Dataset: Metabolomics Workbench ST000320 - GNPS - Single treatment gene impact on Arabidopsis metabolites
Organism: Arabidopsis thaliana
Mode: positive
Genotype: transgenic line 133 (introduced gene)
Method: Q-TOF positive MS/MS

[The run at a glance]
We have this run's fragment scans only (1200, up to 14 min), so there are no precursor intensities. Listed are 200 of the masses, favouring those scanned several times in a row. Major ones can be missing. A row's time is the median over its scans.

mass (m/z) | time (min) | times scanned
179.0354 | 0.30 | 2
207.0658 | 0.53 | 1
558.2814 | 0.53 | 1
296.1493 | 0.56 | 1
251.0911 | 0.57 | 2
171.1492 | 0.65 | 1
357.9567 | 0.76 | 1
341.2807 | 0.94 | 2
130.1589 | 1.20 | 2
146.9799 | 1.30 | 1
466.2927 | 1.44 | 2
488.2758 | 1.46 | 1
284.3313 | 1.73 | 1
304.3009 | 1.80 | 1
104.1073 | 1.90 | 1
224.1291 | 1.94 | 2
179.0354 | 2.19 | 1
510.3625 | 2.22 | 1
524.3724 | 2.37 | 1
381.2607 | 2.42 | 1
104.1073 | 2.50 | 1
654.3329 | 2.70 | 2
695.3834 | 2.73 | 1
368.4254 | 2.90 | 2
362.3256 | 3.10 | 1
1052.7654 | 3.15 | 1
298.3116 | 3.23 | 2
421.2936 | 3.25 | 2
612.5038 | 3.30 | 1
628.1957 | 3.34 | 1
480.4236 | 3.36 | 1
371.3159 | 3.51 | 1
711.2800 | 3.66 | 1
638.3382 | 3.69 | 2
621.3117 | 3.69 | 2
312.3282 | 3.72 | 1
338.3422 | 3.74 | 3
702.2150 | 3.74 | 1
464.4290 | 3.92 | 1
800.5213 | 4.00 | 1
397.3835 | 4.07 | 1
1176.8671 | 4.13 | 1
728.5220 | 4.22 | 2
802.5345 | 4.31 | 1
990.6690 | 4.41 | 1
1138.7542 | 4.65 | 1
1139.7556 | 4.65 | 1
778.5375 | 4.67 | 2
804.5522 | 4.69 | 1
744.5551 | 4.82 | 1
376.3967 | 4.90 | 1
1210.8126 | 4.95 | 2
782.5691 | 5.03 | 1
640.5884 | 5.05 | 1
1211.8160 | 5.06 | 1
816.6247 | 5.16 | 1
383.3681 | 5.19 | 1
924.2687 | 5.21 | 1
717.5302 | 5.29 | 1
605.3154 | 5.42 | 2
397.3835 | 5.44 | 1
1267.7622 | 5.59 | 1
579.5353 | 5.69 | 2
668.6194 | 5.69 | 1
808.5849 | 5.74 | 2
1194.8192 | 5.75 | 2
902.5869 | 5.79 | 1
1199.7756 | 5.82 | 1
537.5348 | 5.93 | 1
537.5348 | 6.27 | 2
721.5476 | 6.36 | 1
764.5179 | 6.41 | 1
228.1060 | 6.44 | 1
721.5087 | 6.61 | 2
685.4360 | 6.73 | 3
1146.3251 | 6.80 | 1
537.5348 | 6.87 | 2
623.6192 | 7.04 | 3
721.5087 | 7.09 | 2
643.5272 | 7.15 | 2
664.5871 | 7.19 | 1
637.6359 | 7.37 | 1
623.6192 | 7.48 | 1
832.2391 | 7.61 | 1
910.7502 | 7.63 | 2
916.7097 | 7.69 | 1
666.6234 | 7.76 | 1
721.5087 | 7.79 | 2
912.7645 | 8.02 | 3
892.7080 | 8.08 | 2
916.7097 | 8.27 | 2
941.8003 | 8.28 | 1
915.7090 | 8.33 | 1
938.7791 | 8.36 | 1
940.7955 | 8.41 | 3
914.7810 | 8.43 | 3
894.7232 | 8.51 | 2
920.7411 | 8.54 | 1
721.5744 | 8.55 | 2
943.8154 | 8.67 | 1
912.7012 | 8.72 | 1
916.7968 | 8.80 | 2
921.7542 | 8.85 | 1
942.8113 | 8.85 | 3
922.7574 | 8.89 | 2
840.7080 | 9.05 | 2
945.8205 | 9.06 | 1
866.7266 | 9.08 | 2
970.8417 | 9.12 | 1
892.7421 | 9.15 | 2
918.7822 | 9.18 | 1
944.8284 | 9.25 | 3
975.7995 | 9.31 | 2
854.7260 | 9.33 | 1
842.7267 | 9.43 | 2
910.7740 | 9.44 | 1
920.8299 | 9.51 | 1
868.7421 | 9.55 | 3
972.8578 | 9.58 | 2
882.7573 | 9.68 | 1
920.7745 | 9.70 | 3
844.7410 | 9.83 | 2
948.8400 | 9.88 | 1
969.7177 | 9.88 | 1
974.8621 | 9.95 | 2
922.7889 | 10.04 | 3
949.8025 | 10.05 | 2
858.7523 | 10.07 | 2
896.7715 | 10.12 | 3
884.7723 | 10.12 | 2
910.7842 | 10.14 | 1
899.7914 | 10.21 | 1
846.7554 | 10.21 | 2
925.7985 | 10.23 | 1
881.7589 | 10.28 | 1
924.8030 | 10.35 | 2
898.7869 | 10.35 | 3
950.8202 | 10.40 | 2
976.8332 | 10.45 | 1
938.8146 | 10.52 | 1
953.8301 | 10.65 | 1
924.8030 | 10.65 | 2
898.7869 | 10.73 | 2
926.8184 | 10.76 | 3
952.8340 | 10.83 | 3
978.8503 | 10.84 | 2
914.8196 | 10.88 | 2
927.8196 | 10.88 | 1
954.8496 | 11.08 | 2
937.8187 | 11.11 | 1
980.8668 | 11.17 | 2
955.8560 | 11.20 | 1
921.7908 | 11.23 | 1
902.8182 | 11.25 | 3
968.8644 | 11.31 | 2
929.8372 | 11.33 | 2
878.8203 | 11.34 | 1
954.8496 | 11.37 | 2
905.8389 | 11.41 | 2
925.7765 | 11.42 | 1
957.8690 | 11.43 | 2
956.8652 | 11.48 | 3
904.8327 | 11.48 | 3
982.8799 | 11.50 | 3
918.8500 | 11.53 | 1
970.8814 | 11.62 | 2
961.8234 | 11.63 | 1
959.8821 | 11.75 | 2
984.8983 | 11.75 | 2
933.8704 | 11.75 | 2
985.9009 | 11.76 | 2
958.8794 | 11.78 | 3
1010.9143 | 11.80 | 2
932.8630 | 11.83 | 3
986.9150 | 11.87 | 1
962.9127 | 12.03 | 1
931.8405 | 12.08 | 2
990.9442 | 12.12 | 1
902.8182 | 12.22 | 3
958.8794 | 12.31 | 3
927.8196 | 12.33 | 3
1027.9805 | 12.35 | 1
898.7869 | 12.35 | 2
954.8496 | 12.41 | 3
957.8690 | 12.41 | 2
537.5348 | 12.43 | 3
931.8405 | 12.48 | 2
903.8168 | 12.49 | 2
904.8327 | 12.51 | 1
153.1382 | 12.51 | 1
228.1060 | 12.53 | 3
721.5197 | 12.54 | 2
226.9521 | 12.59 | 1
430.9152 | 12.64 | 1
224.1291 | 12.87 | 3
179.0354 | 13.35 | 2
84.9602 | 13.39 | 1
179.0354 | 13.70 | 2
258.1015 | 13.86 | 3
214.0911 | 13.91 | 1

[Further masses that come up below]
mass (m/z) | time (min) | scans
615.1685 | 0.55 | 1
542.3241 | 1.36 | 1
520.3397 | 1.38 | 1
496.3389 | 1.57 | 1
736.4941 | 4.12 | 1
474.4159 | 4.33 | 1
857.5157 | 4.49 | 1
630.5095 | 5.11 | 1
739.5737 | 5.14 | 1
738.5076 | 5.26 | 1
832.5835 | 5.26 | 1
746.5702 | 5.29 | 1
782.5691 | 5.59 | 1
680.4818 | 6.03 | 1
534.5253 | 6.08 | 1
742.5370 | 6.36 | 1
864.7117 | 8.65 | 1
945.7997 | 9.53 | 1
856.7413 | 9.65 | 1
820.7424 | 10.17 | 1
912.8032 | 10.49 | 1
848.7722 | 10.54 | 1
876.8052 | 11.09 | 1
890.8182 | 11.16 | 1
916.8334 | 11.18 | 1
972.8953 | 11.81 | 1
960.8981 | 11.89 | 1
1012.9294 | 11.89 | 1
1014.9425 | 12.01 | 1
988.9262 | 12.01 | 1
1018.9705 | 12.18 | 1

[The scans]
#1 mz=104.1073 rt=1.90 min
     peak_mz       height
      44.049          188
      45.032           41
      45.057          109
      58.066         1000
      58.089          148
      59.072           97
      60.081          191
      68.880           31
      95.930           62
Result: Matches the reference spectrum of Choline. Formula C5H14NO, ion [M]+, structure C[N+](C)(C)CCO. Class: Organic nitrogen compounds > Organonitrogen compounds.
Annotated peaks: 44.049 C2H6N+ (C3H8O lost); 60.081 C3H10N+ protonated trimethylamine

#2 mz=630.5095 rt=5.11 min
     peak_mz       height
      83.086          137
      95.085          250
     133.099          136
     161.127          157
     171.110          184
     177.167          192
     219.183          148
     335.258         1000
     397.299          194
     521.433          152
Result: Lipid: DG 18:3_18:3 (C39H64O5, [M+NH4]+).
Annotated peaks: 83.086 C6H11+; 95.085 C7H11+; 335.258 C21H35O3+; 521.433 C36H57O2+

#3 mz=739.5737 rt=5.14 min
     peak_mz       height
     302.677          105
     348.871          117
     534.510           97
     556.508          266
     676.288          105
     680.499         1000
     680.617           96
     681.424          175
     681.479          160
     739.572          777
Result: Likely the lipid SM 35:1;O2 (C40H81N2O6P, [M+Na]+). Estimated probability 0.74.
Annotated peaks: 680.499 C37H72NNaO6P+ (C3H9N lost); 739.572 precursor

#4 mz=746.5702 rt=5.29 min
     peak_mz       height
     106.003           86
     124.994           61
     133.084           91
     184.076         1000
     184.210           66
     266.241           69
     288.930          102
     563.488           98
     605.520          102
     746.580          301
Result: Lipid PC 33:1 (C41H80NO8P, [M+H]+); chains and positions are not fixed. Estimated probability 0.92.
Annotated peaks: 184.076 C12H10NO+

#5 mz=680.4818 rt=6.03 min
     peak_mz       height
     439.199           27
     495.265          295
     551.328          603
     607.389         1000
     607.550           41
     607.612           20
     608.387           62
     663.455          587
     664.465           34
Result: [M+NH4]+ of C42H63O4P, probably Tris(2,4-di-tert-butylphenyl)phosphate, CC(C)(C)c1ccc(OP(=O)(Oc2ccc(C(C)(C)C)cc2C(C)(C)C)Oc2ccc(C(C)(C)C)cc2C(C)(C)C)c(C(C)(C)C)c1. Estimated probability 0.71. Class: Organic phosphoric acids and derivatives.
Annotated peaks: 495.265 C30H40O4P+; 551.328 C34H48O4P+; 607.389 C38H56O4P+ (C4H11N lost); 608.387 C37H55NO4P+ (C5H12 lost); 663.455 C42H64O4P+ (NH3 lost)
Ranked candidates for C42H63O4P [M+NH4]+: Tris(2,4-di-tert-butylphenyl)phosphate, CC(C)(C)c1ccc(OP(=O)(Oc2ccc(C(C)(C)C)cc2C(C)(C)C)Oc2ccc(C(C)(C)C)cc2C(C)(C)C)c(C(C)(C)C)c1, p=71%; tris(3,5-ditert-butylphenyl) phosphate, CC(C)(C)c1cc(OP(=O)(Oc2cc(C(C)(C)C)cc(C(C)(C)C)c2)Oc2cc(C(C)(C)C)cc(C(C)(C)C)c2)cc(C(C)(C)C)c1, p=4%; something else, p=25%

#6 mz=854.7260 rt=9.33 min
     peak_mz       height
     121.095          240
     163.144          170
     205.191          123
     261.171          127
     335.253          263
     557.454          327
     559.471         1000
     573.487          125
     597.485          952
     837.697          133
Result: [M+NH4]+ of TG 51:6, C54H92O6 (rule-based lipid annotation). Only the total of carbons and double bonds is known.
Annotated peaks: 261.171 C16H23NO2+•; 557.454 C36H61O4+; 559.471 C36H63O4+; 573.487 C37H65O4+; 597.485 C39H65O4+; 837.697 C54H93O6+ (NH3 lost)

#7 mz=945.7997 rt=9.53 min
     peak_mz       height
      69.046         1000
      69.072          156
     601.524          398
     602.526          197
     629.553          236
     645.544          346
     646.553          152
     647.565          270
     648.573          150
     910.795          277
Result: A weak lead: PE 49:1, C54H106NO8P, [M+NH4]+.

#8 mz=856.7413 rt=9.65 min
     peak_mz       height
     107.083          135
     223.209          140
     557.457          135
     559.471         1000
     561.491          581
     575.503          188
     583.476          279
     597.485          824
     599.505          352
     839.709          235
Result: Level 3: TG 51:5 | C54H94O6 | [M+NH4]+.
Annotated peaks: 557.457 C36H61O4+; 559.471 C36H63O4+; 575.503 C37H67O4+; 597.485 C39H65O4+; 839.709 C54H95O6+ (NH3 lost)

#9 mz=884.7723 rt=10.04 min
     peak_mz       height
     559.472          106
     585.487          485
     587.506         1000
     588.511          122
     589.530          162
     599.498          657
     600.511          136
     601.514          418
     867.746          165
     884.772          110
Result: Level 3: TG 53:5 | C56H98O6 | [M+NH4]+. Sum composition; the individual chains are not resolved.
Annotated peaks: 559.472 C36H63O4+; 585.487 C38H65O4+; 600.511 C39H68O4+•; 884.772 precursor

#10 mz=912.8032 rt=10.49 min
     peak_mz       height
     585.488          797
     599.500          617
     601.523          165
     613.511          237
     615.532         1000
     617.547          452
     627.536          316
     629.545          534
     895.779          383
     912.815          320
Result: [M+NH4]+ of TG 55:5, C58H102O6 (rule-based lipid annotation).
Annotated peaks: 585.488 C38H65O4+; 599.500 C39H67O4+; 615.532 C40H71O4+; 617.547 C40H73O4+; 627.536 C41H71O4+

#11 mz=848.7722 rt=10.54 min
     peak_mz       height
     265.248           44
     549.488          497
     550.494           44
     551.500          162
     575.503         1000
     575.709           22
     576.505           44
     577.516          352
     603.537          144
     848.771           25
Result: Lipid: TG 50:2 (C53H98O6, [M+NH4]+).
Annotated peaks: 549.488 C35H65O4+; 551.500 C35H67O4+; 575.503 C37H67O4+; 577.516 C37H69O4+; 848.771 precursor

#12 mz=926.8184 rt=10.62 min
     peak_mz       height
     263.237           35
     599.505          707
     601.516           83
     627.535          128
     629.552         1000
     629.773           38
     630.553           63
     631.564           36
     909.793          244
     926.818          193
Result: Lipid: TG 56:5 (C59H104O6, [M+NH4]+).
Annotated peaks: 599.505 C39H67O4+; 601.516 C39H69O4+; 627.535 C41H71O4+; 926.818 precursor

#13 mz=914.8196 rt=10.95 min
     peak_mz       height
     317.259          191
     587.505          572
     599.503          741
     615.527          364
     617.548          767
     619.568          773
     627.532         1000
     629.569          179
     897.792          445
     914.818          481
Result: triacylglycerol; TG 55:4; C58H104O6; [M+NH4]+. Sum composition; the individual chains are not resolved.
Annotated peaks: 587.505 C38H67O4+; 599.503 C39H67O4+; 617.548 C40H73O4+; 627.532 C41H71O4+; 629.569 C38H77O6+; 897.792 C58H105O6+ (NH3 lost); 914.818 precursor

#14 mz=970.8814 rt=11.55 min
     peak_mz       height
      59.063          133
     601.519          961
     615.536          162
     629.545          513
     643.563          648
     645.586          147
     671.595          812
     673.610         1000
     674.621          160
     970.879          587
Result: Lipid: TG 59:4 (C62H112O6, [M+NH4]+).
Annotated peaks: 601.519 C39H69O4+; 615.536 C40H71O4+; 643.563 C42H75O4+; 671.595 C44H79O4+; 673.610 C44H81O4+; 674.621 C44H82O4+•; 970.879 precursor

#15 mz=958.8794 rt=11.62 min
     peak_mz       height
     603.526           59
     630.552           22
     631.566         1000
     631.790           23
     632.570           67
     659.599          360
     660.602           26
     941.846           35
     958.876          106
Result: triacylglycerol; TG 58:3; C61H112O6; [M+NH4]+.
Annotated peaks: 631.566 C41H75O4+; 659.599 C43H79O4+; 958.876 precursor

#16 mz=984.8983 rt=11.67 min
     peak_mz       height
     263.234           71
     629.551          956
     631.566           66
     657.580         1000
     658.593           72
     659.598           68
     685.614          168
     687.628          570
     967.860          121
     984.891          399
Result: Level 3: TG 60:4 | C63H114O6 | [M+NH4]+.
Annotated peaks: 629.551 C41H73O4+; 631.566 C41H75O4+; 657.580 C43H77O4+; 659.598 C43H79O4+; 685.614 C45H81O4+; 687.628 C45H83O4+; 984.891 precursor

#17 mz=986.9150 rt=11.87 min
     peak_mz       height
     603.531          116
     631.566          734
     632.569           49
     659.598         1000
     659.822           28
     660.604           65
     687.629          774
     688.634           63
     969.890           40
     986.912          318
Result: triacylglycerol; TG 60:3; C63H116O6; [M+NH4]+.
Annotated peaks: 603.531 C39H71O4+; 631.566 C41H75O4+; 659.598 C43H79O4+; 687.629 C45H83O4+; 986.912 precursor

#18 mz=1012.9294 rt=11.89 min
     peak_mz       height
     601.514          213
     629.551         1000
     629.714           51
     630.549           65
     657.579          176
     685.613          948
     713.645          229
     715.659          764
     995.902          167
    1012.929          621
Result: Level 3: TG 62:4 | C65H118O6 | [M+NH4]+.
Annotated peaks: 629.551 C41H73O4+; 657.579 C43H77O4+; 685.613 C45H81O4+; 713.645 C47H85O4+; 715.659 C47H87O4+; 995.902 C65H119O6+ (NH3 lost); 1012.929 precursor

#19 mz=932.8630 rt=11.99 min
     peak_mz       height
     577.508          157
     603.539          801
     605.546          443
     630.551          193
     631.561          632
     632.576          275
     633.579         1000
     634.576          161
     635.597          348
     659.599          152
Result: triacylglycerol; TG 56:2; C59H110O6; [M+NH4]+.
Annotated peaks: 605.546 C39H73O4+; 633.579 C41H77O4+; 634.576 C40H76NO4+; 635.597 C41H79O4+

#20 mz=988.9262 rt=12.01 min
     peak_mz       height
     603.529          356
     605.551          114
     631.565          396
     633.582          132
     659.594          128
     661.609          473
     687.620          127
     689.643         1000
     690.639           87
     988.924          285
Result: Level 3: TG 60:2 | C63H118O6 | [M+NH4]+.
Annotated peaks: 605.551 C39H73O4+; 631.565 C41H75O4+; 633.582 C41H77O4+; 659.594 C43H79O4+; 661.609 C43H81O4+; 689.643 C45H85O4+; 690.639 C44H84NO4+; 988.924 precursor

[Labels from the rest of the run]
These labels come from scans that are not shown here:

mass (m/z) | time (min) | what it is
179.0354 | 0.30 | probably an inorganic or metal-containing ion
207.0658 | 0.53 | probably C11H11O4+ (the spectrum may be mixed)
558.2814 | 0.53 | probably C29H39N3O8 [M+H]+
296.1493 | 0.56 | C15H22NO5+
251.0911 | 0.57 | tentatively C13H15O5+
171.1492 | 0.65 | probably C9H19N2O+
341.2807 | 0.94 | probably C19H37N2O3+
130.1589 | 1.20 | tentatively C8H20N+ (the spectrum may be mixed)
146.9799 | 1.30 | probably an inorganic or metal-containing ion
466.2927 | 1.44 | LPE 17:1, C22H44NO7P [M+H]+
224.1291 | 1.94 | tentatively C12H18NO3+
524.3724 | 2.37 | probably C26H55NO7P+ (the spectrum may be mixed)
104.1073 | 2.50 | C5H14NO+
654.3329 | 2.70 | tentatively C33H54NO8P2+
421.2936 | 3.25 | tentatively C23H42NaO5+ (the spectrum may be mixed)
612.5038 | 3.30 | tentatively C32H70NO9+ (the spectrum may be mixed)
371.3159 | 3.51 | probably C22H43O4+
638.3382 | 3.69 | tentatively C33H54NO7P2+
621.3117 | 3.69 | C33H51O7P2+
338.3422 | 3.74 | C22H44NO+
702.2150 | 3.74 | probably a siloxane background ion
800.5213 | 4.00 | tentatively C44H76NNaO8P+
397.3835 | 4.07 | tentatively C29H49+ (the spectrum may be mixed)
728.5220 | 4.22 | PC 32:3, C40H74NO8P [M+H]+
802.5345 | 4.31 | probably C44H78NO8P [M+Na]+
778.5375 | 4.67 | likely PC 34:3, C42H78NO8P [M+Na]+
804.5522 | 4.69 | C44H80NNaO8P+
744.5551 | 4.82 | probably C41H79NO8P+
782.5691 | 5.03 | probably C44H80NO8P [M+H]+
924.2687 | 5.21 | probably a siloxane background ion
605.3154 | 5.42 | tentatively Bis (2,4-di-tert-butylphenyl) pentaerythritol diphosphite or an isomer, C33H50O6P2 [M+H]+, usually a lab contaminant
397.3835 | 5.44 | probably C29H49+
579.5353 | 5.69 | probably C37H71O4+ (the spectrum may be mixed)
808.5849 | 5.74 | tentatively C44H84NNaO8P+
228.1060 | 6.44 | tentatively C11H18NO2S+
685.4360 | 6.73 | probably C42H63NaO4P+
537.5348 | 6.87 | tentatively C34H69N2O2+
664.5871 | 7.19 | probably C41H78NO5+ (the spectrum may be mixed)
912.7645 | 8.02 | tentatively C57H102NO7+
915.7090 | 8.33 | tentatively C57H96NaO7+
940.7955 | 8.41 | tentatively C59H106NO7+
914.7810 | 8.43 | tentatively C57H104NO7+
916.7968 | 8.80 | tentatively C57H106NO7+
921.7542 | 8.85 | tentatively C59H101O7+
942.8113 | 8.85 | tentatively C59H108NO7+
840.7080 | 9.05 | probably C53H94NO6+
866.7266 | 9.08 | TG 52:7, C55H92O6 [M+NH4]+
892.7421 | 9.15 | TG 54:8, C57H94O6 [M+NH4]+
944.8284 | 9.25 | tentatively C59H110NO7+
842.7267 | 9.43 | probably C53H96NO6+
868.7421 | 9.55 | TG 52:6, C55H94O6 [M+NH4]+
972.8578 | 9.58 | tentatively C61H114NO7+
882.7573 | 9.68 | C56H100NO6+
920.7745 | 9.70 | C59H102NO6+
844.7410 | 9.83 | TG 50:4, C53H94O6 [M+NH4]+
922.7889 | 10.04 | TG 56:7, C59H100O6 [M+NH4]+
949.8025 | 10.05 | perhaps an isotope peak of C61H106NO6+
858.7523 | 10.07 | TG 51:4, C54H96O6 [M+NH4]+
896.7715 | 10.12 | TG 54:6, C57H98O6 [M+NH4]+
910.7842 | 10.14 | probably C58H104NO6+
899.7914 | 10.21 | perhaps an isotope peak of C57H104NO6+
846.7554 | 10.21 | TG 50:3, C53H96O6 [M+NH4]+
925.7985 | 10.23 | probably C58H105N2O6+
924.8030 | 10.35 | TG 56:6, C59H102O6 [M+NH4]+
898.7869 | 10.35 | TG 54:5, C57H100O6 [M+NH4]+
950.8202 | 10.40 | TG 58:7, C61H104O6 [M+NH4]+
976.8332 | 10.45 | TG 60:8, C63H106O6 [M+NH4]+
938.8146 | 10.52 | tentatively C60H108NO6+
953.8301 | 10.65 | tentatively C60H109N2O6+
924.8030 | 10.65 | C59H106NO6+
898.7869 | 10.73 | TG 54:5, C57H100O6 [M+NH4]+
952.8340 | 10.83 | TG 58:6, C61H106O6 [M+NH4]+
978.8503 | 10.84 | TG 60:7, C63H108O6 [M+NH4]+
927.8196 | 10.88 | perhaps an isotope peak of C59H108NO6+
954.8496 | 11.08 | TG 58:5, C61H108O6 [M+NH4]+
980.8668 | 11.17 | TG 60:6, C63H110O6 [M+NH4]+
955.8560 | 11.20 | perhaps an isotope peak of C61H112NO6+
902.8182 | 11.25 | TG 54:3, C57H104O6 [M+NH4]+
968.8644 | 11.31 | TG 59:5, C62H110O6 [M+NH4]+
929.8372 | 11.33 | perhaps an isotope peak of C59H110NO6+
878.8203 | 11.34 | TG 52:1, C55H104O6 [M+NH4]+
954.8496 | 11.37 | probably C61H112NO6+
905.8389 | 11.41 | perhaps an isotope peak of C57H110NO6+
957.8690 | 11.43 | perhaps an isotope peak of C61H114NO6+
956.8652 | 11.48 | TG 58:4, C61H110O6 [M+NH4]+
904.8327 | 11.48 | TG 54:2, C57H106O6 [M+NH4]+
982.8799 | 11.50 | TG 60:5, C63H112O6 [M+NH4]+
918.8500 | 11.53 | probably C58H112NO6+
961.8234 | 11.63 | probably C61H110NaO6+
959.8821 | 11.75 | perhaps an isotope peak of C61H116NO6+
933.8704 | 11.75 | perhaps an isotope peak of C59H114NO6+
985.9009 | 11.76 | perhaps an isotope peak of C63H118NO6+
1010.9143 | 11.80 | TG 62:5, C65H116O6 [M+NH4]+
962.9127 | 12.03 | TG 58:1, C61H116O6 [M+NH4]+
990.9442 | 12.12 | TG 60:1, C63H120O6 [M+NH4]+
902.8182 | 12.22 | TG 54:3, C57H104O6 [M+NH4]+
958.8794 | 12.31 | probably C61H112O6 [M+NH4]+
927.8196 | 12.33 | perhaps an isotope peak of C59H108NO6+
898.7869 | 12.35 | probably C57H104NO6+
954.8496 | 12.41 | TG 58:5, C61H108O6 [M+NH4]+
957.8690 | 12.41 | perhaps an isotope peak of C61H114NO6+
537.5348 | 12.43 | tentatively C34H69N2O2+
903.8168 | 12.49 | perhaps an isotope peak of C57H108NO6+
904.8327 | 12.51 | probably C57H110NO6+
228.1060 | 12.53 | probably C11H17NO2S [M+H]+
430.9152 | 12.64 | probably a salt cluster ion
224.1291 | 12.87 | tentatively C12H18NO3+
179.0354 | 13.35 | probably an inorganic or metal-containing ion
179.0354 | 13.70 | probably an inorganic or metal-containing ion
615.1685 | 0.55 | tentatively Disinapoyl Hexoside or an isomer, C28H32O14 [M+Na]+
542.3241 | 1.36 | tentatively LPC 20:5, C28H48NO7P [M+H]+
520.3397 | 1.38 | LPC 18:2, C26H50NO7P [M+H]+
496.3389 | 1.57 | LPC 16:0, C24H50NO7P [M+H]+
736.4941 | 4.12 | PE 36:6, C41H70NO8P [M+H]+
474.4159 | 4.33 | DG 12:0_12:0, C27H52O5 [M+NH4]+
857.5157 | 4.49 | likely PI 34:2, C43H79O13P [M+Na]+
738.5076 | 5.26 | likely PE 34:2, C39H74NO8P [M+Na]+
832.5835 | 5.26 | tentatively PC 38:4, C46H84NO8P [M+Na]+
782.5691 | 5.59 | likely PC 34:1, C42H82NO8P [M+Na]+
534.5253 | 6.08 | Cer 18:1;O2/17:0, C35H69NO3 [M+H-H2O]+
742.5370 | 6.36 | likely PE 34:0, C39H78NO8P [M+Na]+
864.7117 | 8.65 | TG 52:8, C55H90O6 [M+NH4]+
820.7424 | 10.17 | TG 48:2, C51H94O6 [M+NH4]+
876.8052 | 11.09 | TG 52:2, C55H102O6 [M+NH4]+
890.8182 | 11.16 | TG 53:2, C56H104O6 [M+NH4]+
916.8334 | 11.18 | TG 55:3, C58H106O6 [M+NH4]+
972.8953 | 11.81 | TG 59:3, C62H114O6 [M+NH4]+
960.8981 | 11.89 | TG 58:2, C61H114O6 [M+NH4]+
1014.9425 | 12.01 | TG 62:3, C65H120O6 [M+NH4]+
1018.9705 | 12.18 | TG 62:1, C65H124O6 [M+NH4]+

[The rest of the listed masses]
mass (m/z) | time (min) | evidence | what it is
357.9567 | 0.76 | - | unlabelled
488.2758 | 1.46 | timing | probably [M+Na]+ of the molecule that gives 466.2927 (LPE 17:1)
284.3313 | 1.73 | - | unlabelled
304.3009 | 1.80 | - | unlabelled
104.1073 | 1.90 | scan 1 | putatively Choline, C5H14NO [M]+
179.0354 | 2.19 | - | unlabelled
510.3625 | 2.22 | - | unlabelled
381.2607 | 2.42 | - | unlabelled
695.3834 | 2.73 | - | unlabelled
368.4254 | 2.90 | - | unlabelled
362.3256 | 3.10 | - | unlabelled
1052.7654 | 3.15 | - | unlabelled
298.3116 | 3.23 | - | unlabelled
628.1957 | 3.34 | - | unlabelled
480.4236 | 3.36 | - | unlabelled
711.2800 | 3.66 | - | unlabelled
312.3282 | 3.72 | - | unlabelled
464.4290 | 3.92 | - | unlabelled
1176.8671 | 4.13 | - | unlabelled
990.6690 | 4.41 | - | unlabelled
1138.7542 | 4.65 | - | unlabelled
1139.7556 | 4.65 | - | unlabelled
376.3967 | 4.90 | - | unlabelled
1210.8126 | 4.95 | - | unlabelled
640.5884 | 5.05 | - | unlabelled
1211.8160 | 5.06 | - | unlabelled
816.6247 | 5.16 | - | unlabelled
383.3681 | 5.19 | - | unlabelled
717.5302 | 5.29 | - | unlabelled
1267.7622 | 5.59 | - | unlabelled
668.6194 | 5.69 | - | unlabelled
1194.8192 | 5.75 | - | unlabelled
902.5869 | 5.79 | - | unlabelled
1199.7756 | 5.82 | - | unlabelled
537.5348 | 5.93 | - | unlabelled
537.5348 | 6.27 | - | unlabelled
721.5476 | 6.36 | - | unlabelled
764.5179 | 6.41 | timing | probably [M+2Na-H]+ of the molecule that gives 742.5370 (likely PE 34:0)
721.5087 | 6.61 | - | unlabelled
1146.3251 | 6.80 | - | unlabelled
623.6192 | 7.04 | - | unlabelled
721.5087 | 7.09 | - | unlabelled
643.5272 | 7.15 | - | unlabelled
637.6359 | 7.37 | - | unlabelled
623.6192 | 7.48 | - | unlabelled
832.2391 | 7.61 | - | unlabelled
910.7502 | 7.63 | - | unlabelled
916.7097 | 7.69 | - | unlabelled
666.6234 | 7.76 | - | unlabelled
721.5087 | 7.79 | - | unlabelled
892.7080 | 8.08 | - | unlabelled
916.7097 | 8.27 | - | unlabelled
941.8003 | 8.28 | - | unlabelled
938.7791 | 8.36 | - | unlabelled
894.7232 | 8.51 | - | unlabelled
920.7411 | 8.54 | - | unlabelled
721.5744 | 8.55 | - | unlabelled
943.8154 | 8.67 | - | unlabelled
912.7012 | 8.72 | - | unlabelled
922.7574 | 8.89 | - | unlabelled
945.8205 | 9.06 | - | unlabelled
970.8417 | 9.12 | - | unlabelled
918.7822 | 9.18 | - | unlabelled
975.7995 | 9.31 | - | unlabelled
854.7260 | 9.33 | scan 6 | TG 51:6, C54H92O6 [M+NH4]+
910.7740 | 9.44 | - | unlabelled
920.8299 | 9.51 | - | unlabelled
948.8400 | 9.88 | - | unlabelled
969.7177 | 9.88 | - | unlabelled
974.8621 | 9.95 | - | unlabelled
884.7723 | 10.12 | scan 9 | TG 53:5, C56H98O6 [M+NH4]+
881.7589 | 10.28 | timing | probably [M+H]+ of the molecule that gives 898.7869 (TG 54:5)
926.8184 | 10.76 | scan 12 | TG 56:5, C59H104O6 [M+NH4]+
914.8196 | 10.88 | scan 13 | TG 55:4, C58H104O6 [M+NH4]+
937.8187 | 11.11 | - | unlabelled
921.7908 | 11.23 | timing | probably [M+Na]+ of the molecule that gives 916.8334 (TG 55:3)
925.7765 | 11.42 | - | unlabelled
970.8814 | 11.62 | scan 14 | TG 59:4, C62H112O6 [M+NH4]+
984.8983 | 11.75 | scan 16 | TG 60:4, C63H114O6 [M+NH4]+
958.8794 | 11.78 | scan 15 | TG 58:3, C61H112O6 [M+NH4]+
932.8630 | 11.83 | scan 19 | TG 56:2, C59H110O6 [M+NH4]+
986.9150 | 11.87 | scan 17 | TG 60:3, C63H116O6 [M+NH4]+
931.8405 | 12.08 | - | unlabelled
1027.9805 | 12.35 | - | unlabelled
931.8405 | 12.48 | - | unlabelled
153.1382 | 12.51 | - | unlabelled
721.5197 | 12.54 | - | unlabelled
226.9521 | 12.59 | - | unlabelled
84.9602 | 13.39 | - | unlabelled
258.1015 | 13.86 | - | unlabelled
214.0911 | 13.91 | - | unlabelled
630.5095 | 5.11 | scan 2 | DG 18:3_18:3, C39H64O5 [M+NH4]+
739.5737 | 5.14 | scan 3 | likely SM 35:1;O2, C40H81N2O6P [M+Na]+
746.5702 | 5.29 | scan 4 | PC 33:1, C41H80NO8P [M+H]+
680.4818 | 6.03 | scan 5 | likely Tris(2,4-di-tert-butylphenyl)phosphate, C42H63O4P [M+NH4]+, usually a lab contaminant
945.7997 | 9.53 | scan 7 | tentatively PE 49:1, C54H106NO8P [M+NH4]+
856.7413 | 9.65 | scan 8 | TG 51:5, C54H94O6 [M+NH4]+
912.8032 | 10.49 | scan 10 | TG 55:5, C58H102O6 [M+NH4]+
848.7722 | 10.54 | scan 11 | TG 50:2, C53H98O6 [M+NH4]+
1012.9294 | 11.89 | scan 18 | TG 62:4, C65H118O6 [M+NH4]+
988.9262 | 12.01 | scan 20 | TG 60:2, C63H118O6 [M+NH4]+

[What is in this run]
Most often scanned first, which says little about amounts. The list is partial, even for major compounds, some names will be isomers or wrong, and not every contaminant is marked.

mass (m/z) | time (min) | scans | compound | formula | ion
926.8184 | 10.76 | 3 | TG 56:5 | C59H104O6 | [M+NH4]+
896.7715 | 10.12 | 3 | TG 54:6 | C57H98O6 | [M+NH4]+
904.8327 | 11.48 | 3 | TG 54:2 | C57H106O6 | [M+NH4]+
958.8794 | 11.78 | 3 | TG 58:3 | C61H112O6 | [M+NH4]+
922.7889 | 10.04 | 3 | TG 56:7 | C59H100O6 | [M+NH4]+
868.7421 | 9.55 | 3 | TG 52:6 | C55H94O6 | [M+NH4]+
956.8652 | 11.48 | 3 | TG 58:4 | C61H110O6 | [M+NH4]+
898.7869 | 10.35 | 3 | TG 54:5 | C57H100O6 | [M+NH4]+
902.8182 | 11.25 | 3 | TG 54:3 | C57H104O6 | [M+NH4]+
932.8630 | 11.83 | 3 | TG 56:2 | C59H110O6 | [M+NH4]+
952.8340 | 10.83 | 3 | TG 58:6 | C61H106O6 | [M+NH4]+
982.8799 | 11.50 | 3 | TG 60:5 | C63H112O6 | [M+NH4]+
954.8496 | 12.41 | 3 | TG 58:5 | C61H108O6 | [M+NH4]+
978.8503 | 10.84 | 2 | TG 60:7 | C63H108O6 | [M+NH4]+
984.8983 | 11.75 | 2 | TG 60:4 | C63H114O6 | [M+NH4]+
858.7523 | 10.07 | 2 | TG 51:4 | C54H96O6 | [M+NH4]+
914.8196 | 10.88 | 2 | TG 55:4 | C58H104O6 | [M+NH4]+
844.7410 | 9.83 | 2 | TG 50:4 | C53H94O6 | [M+NH4]+
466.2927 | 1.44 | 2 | LPE 17:1 | C22H44NO7P | [M+H]+
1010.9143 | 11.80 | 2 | TG 62:5 | C65H116O6 | [M+NH4]+
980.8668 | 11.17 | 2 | TG 60:6 | C63H110O6 | [M+NH4]+
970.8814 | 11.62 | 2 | TG 59:4 | C62H112O6 | [M+NH4]+
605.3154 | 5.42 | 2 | tentatively Bis (2,4-di-tert-butylphenyl) pentaerythritol diphosphite or an isomer, usually a lab contaminant | C33H50O6P2 | [M+H]+
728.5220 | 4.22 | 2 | PC 32:3 | C40H74NO8P | [M+H]+
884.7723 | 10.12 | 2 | TG 53:5 | C56H98O6 | [M+NH4]+
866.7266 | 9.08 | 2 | TG 52:7 | C55H92O6 | [M+NH4]+
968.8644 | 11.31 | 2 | TG 59:5 | C62H110O6 | [M+NH4]+
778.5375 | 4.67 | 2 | likely PC 34:3 | C42H78NO8P | [M+Na]+
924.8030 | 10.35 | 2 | TG 56:6 | C59H102O6 | [M+NH4]+
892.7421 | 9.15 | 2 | TG 54:8 | C57H94O6 | [M+NH4]+
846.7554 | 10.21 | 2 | TG 50:3 | C53H96O6 | [M+NH4]+
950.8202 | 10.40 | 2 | TG 58:7 | C61H104O6 | [M+NH4]+
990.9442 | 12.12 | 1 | TG 60:1 | C63H120O6 | [M+NH4]+
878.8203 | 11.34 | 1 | TG 52:1 | C55H104O6 | [M+NH4]+
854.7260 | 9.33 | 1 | TG 51:6 | C54H92O6 | [M+NH4]+
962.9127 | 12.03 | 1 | TG 58:1 | C61H116O6 | [M+NH4]+
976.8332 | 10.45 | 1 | TG 60:8 | C63H106O6 | [M+NH4]+
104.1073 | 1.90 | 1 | putatively Choline | C5H14NO | [M]+
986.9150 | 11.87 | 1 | TG 60:3 | C63H116O6 | [M+NH4]+
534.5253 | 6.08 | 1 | Cer 18:1;O2/17:0 | C35H69NO3 | [M+H-H2O]+
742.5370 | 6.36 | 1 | likely PE 34:0 | C39H78NO8P | [M+Na]+
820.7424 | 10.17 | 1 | TG 48:2 | C51H94O6 | [M+NH4]+
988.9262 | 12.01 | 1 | TG 60:2 | C63H118O6 | [M+NH4]+
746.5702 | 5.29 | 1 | PC 33:1 | C41H80NO8P | [M+H]+
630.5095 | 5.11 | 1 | DG 18:3_18:3 | C39H64O5 | [M+NH4]+
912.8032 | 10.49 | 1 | TG 55:5 | C58H102O6 | [M+NH4]+
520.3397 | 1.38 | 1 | LPC 18:2 | C26H50NO7P | [M+H]+
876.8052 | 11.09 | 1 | TG 52:2 | C55H102O6 | [M+NH4]+
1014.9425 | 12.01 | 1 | TG 62:3 | C65H120O6 | [M+NH4]+
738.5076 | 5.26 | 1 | likely PE 34:2 | C39H74NO8P | [M+Na]+
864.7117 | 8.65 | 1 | TG 52:8 | C55H90O6 | [M+NH4]+
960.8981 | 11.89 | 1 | TG 58:2 | C61H114O6 | [M+NH4]+
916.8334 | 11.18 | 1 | TG 55:3 | C58H106O6 | [M+NH4]+
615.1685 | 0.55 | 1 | tentatively Disinapoyl Hexoside or an isomer | C28H32O14 | [M+Na]+
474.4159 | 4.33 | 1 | DG 12:0_12:0 | C27H52O5 | [M+NH4]+
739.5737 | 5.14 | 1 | likely SM 35:1;O2 | C40H81N2O6P | [M+Na]+
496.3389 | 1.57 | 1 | LPC 16:0 | C24H50NO7P | [M+H]+
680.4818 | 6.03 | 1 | likely Tris(2,4-di-tert-butylphenyl)phosphate, usually a lab contaminant | C42H63O4P | [M+NH4]+
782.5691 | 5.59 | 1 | likely PC 34:1 | C42H82NO8P | [M+Na]+
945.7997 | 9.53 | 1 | tentatively PE 49:1 | C54H106NO8P | [M+NH4]+
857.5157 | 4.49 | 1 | likely PI 34:2 | C43H79O13P | [M+Na]+
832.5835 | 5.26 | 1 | tentatively PC 38:4 | C46H84NO8P | [M+Na]+
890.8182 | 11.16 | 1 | TG 53:2 | C56H104O6 | [M+NH4]+
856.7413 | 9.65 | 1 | TG 51:5 | C54H94O6 | [M+NH4]+
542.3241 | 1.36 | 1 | tentatively LPC 20:5 | C28H48NO7P | [M+H]+
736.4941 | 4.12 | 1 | PE 36:6 | C41H70NO8P | [M+H]+
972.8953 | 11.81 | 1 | TG 59:3 | C62H114O6 | [M+NH4]+
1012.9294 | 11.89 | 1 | TG 62:4 | C65H118O6 | [M+NH4]+
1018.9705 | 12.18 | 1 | TG 62:1 | C65H124O6 | [M+NH4]+
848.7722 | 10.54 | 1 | TG 50:2 | C53H98O6 | [M+NH4]+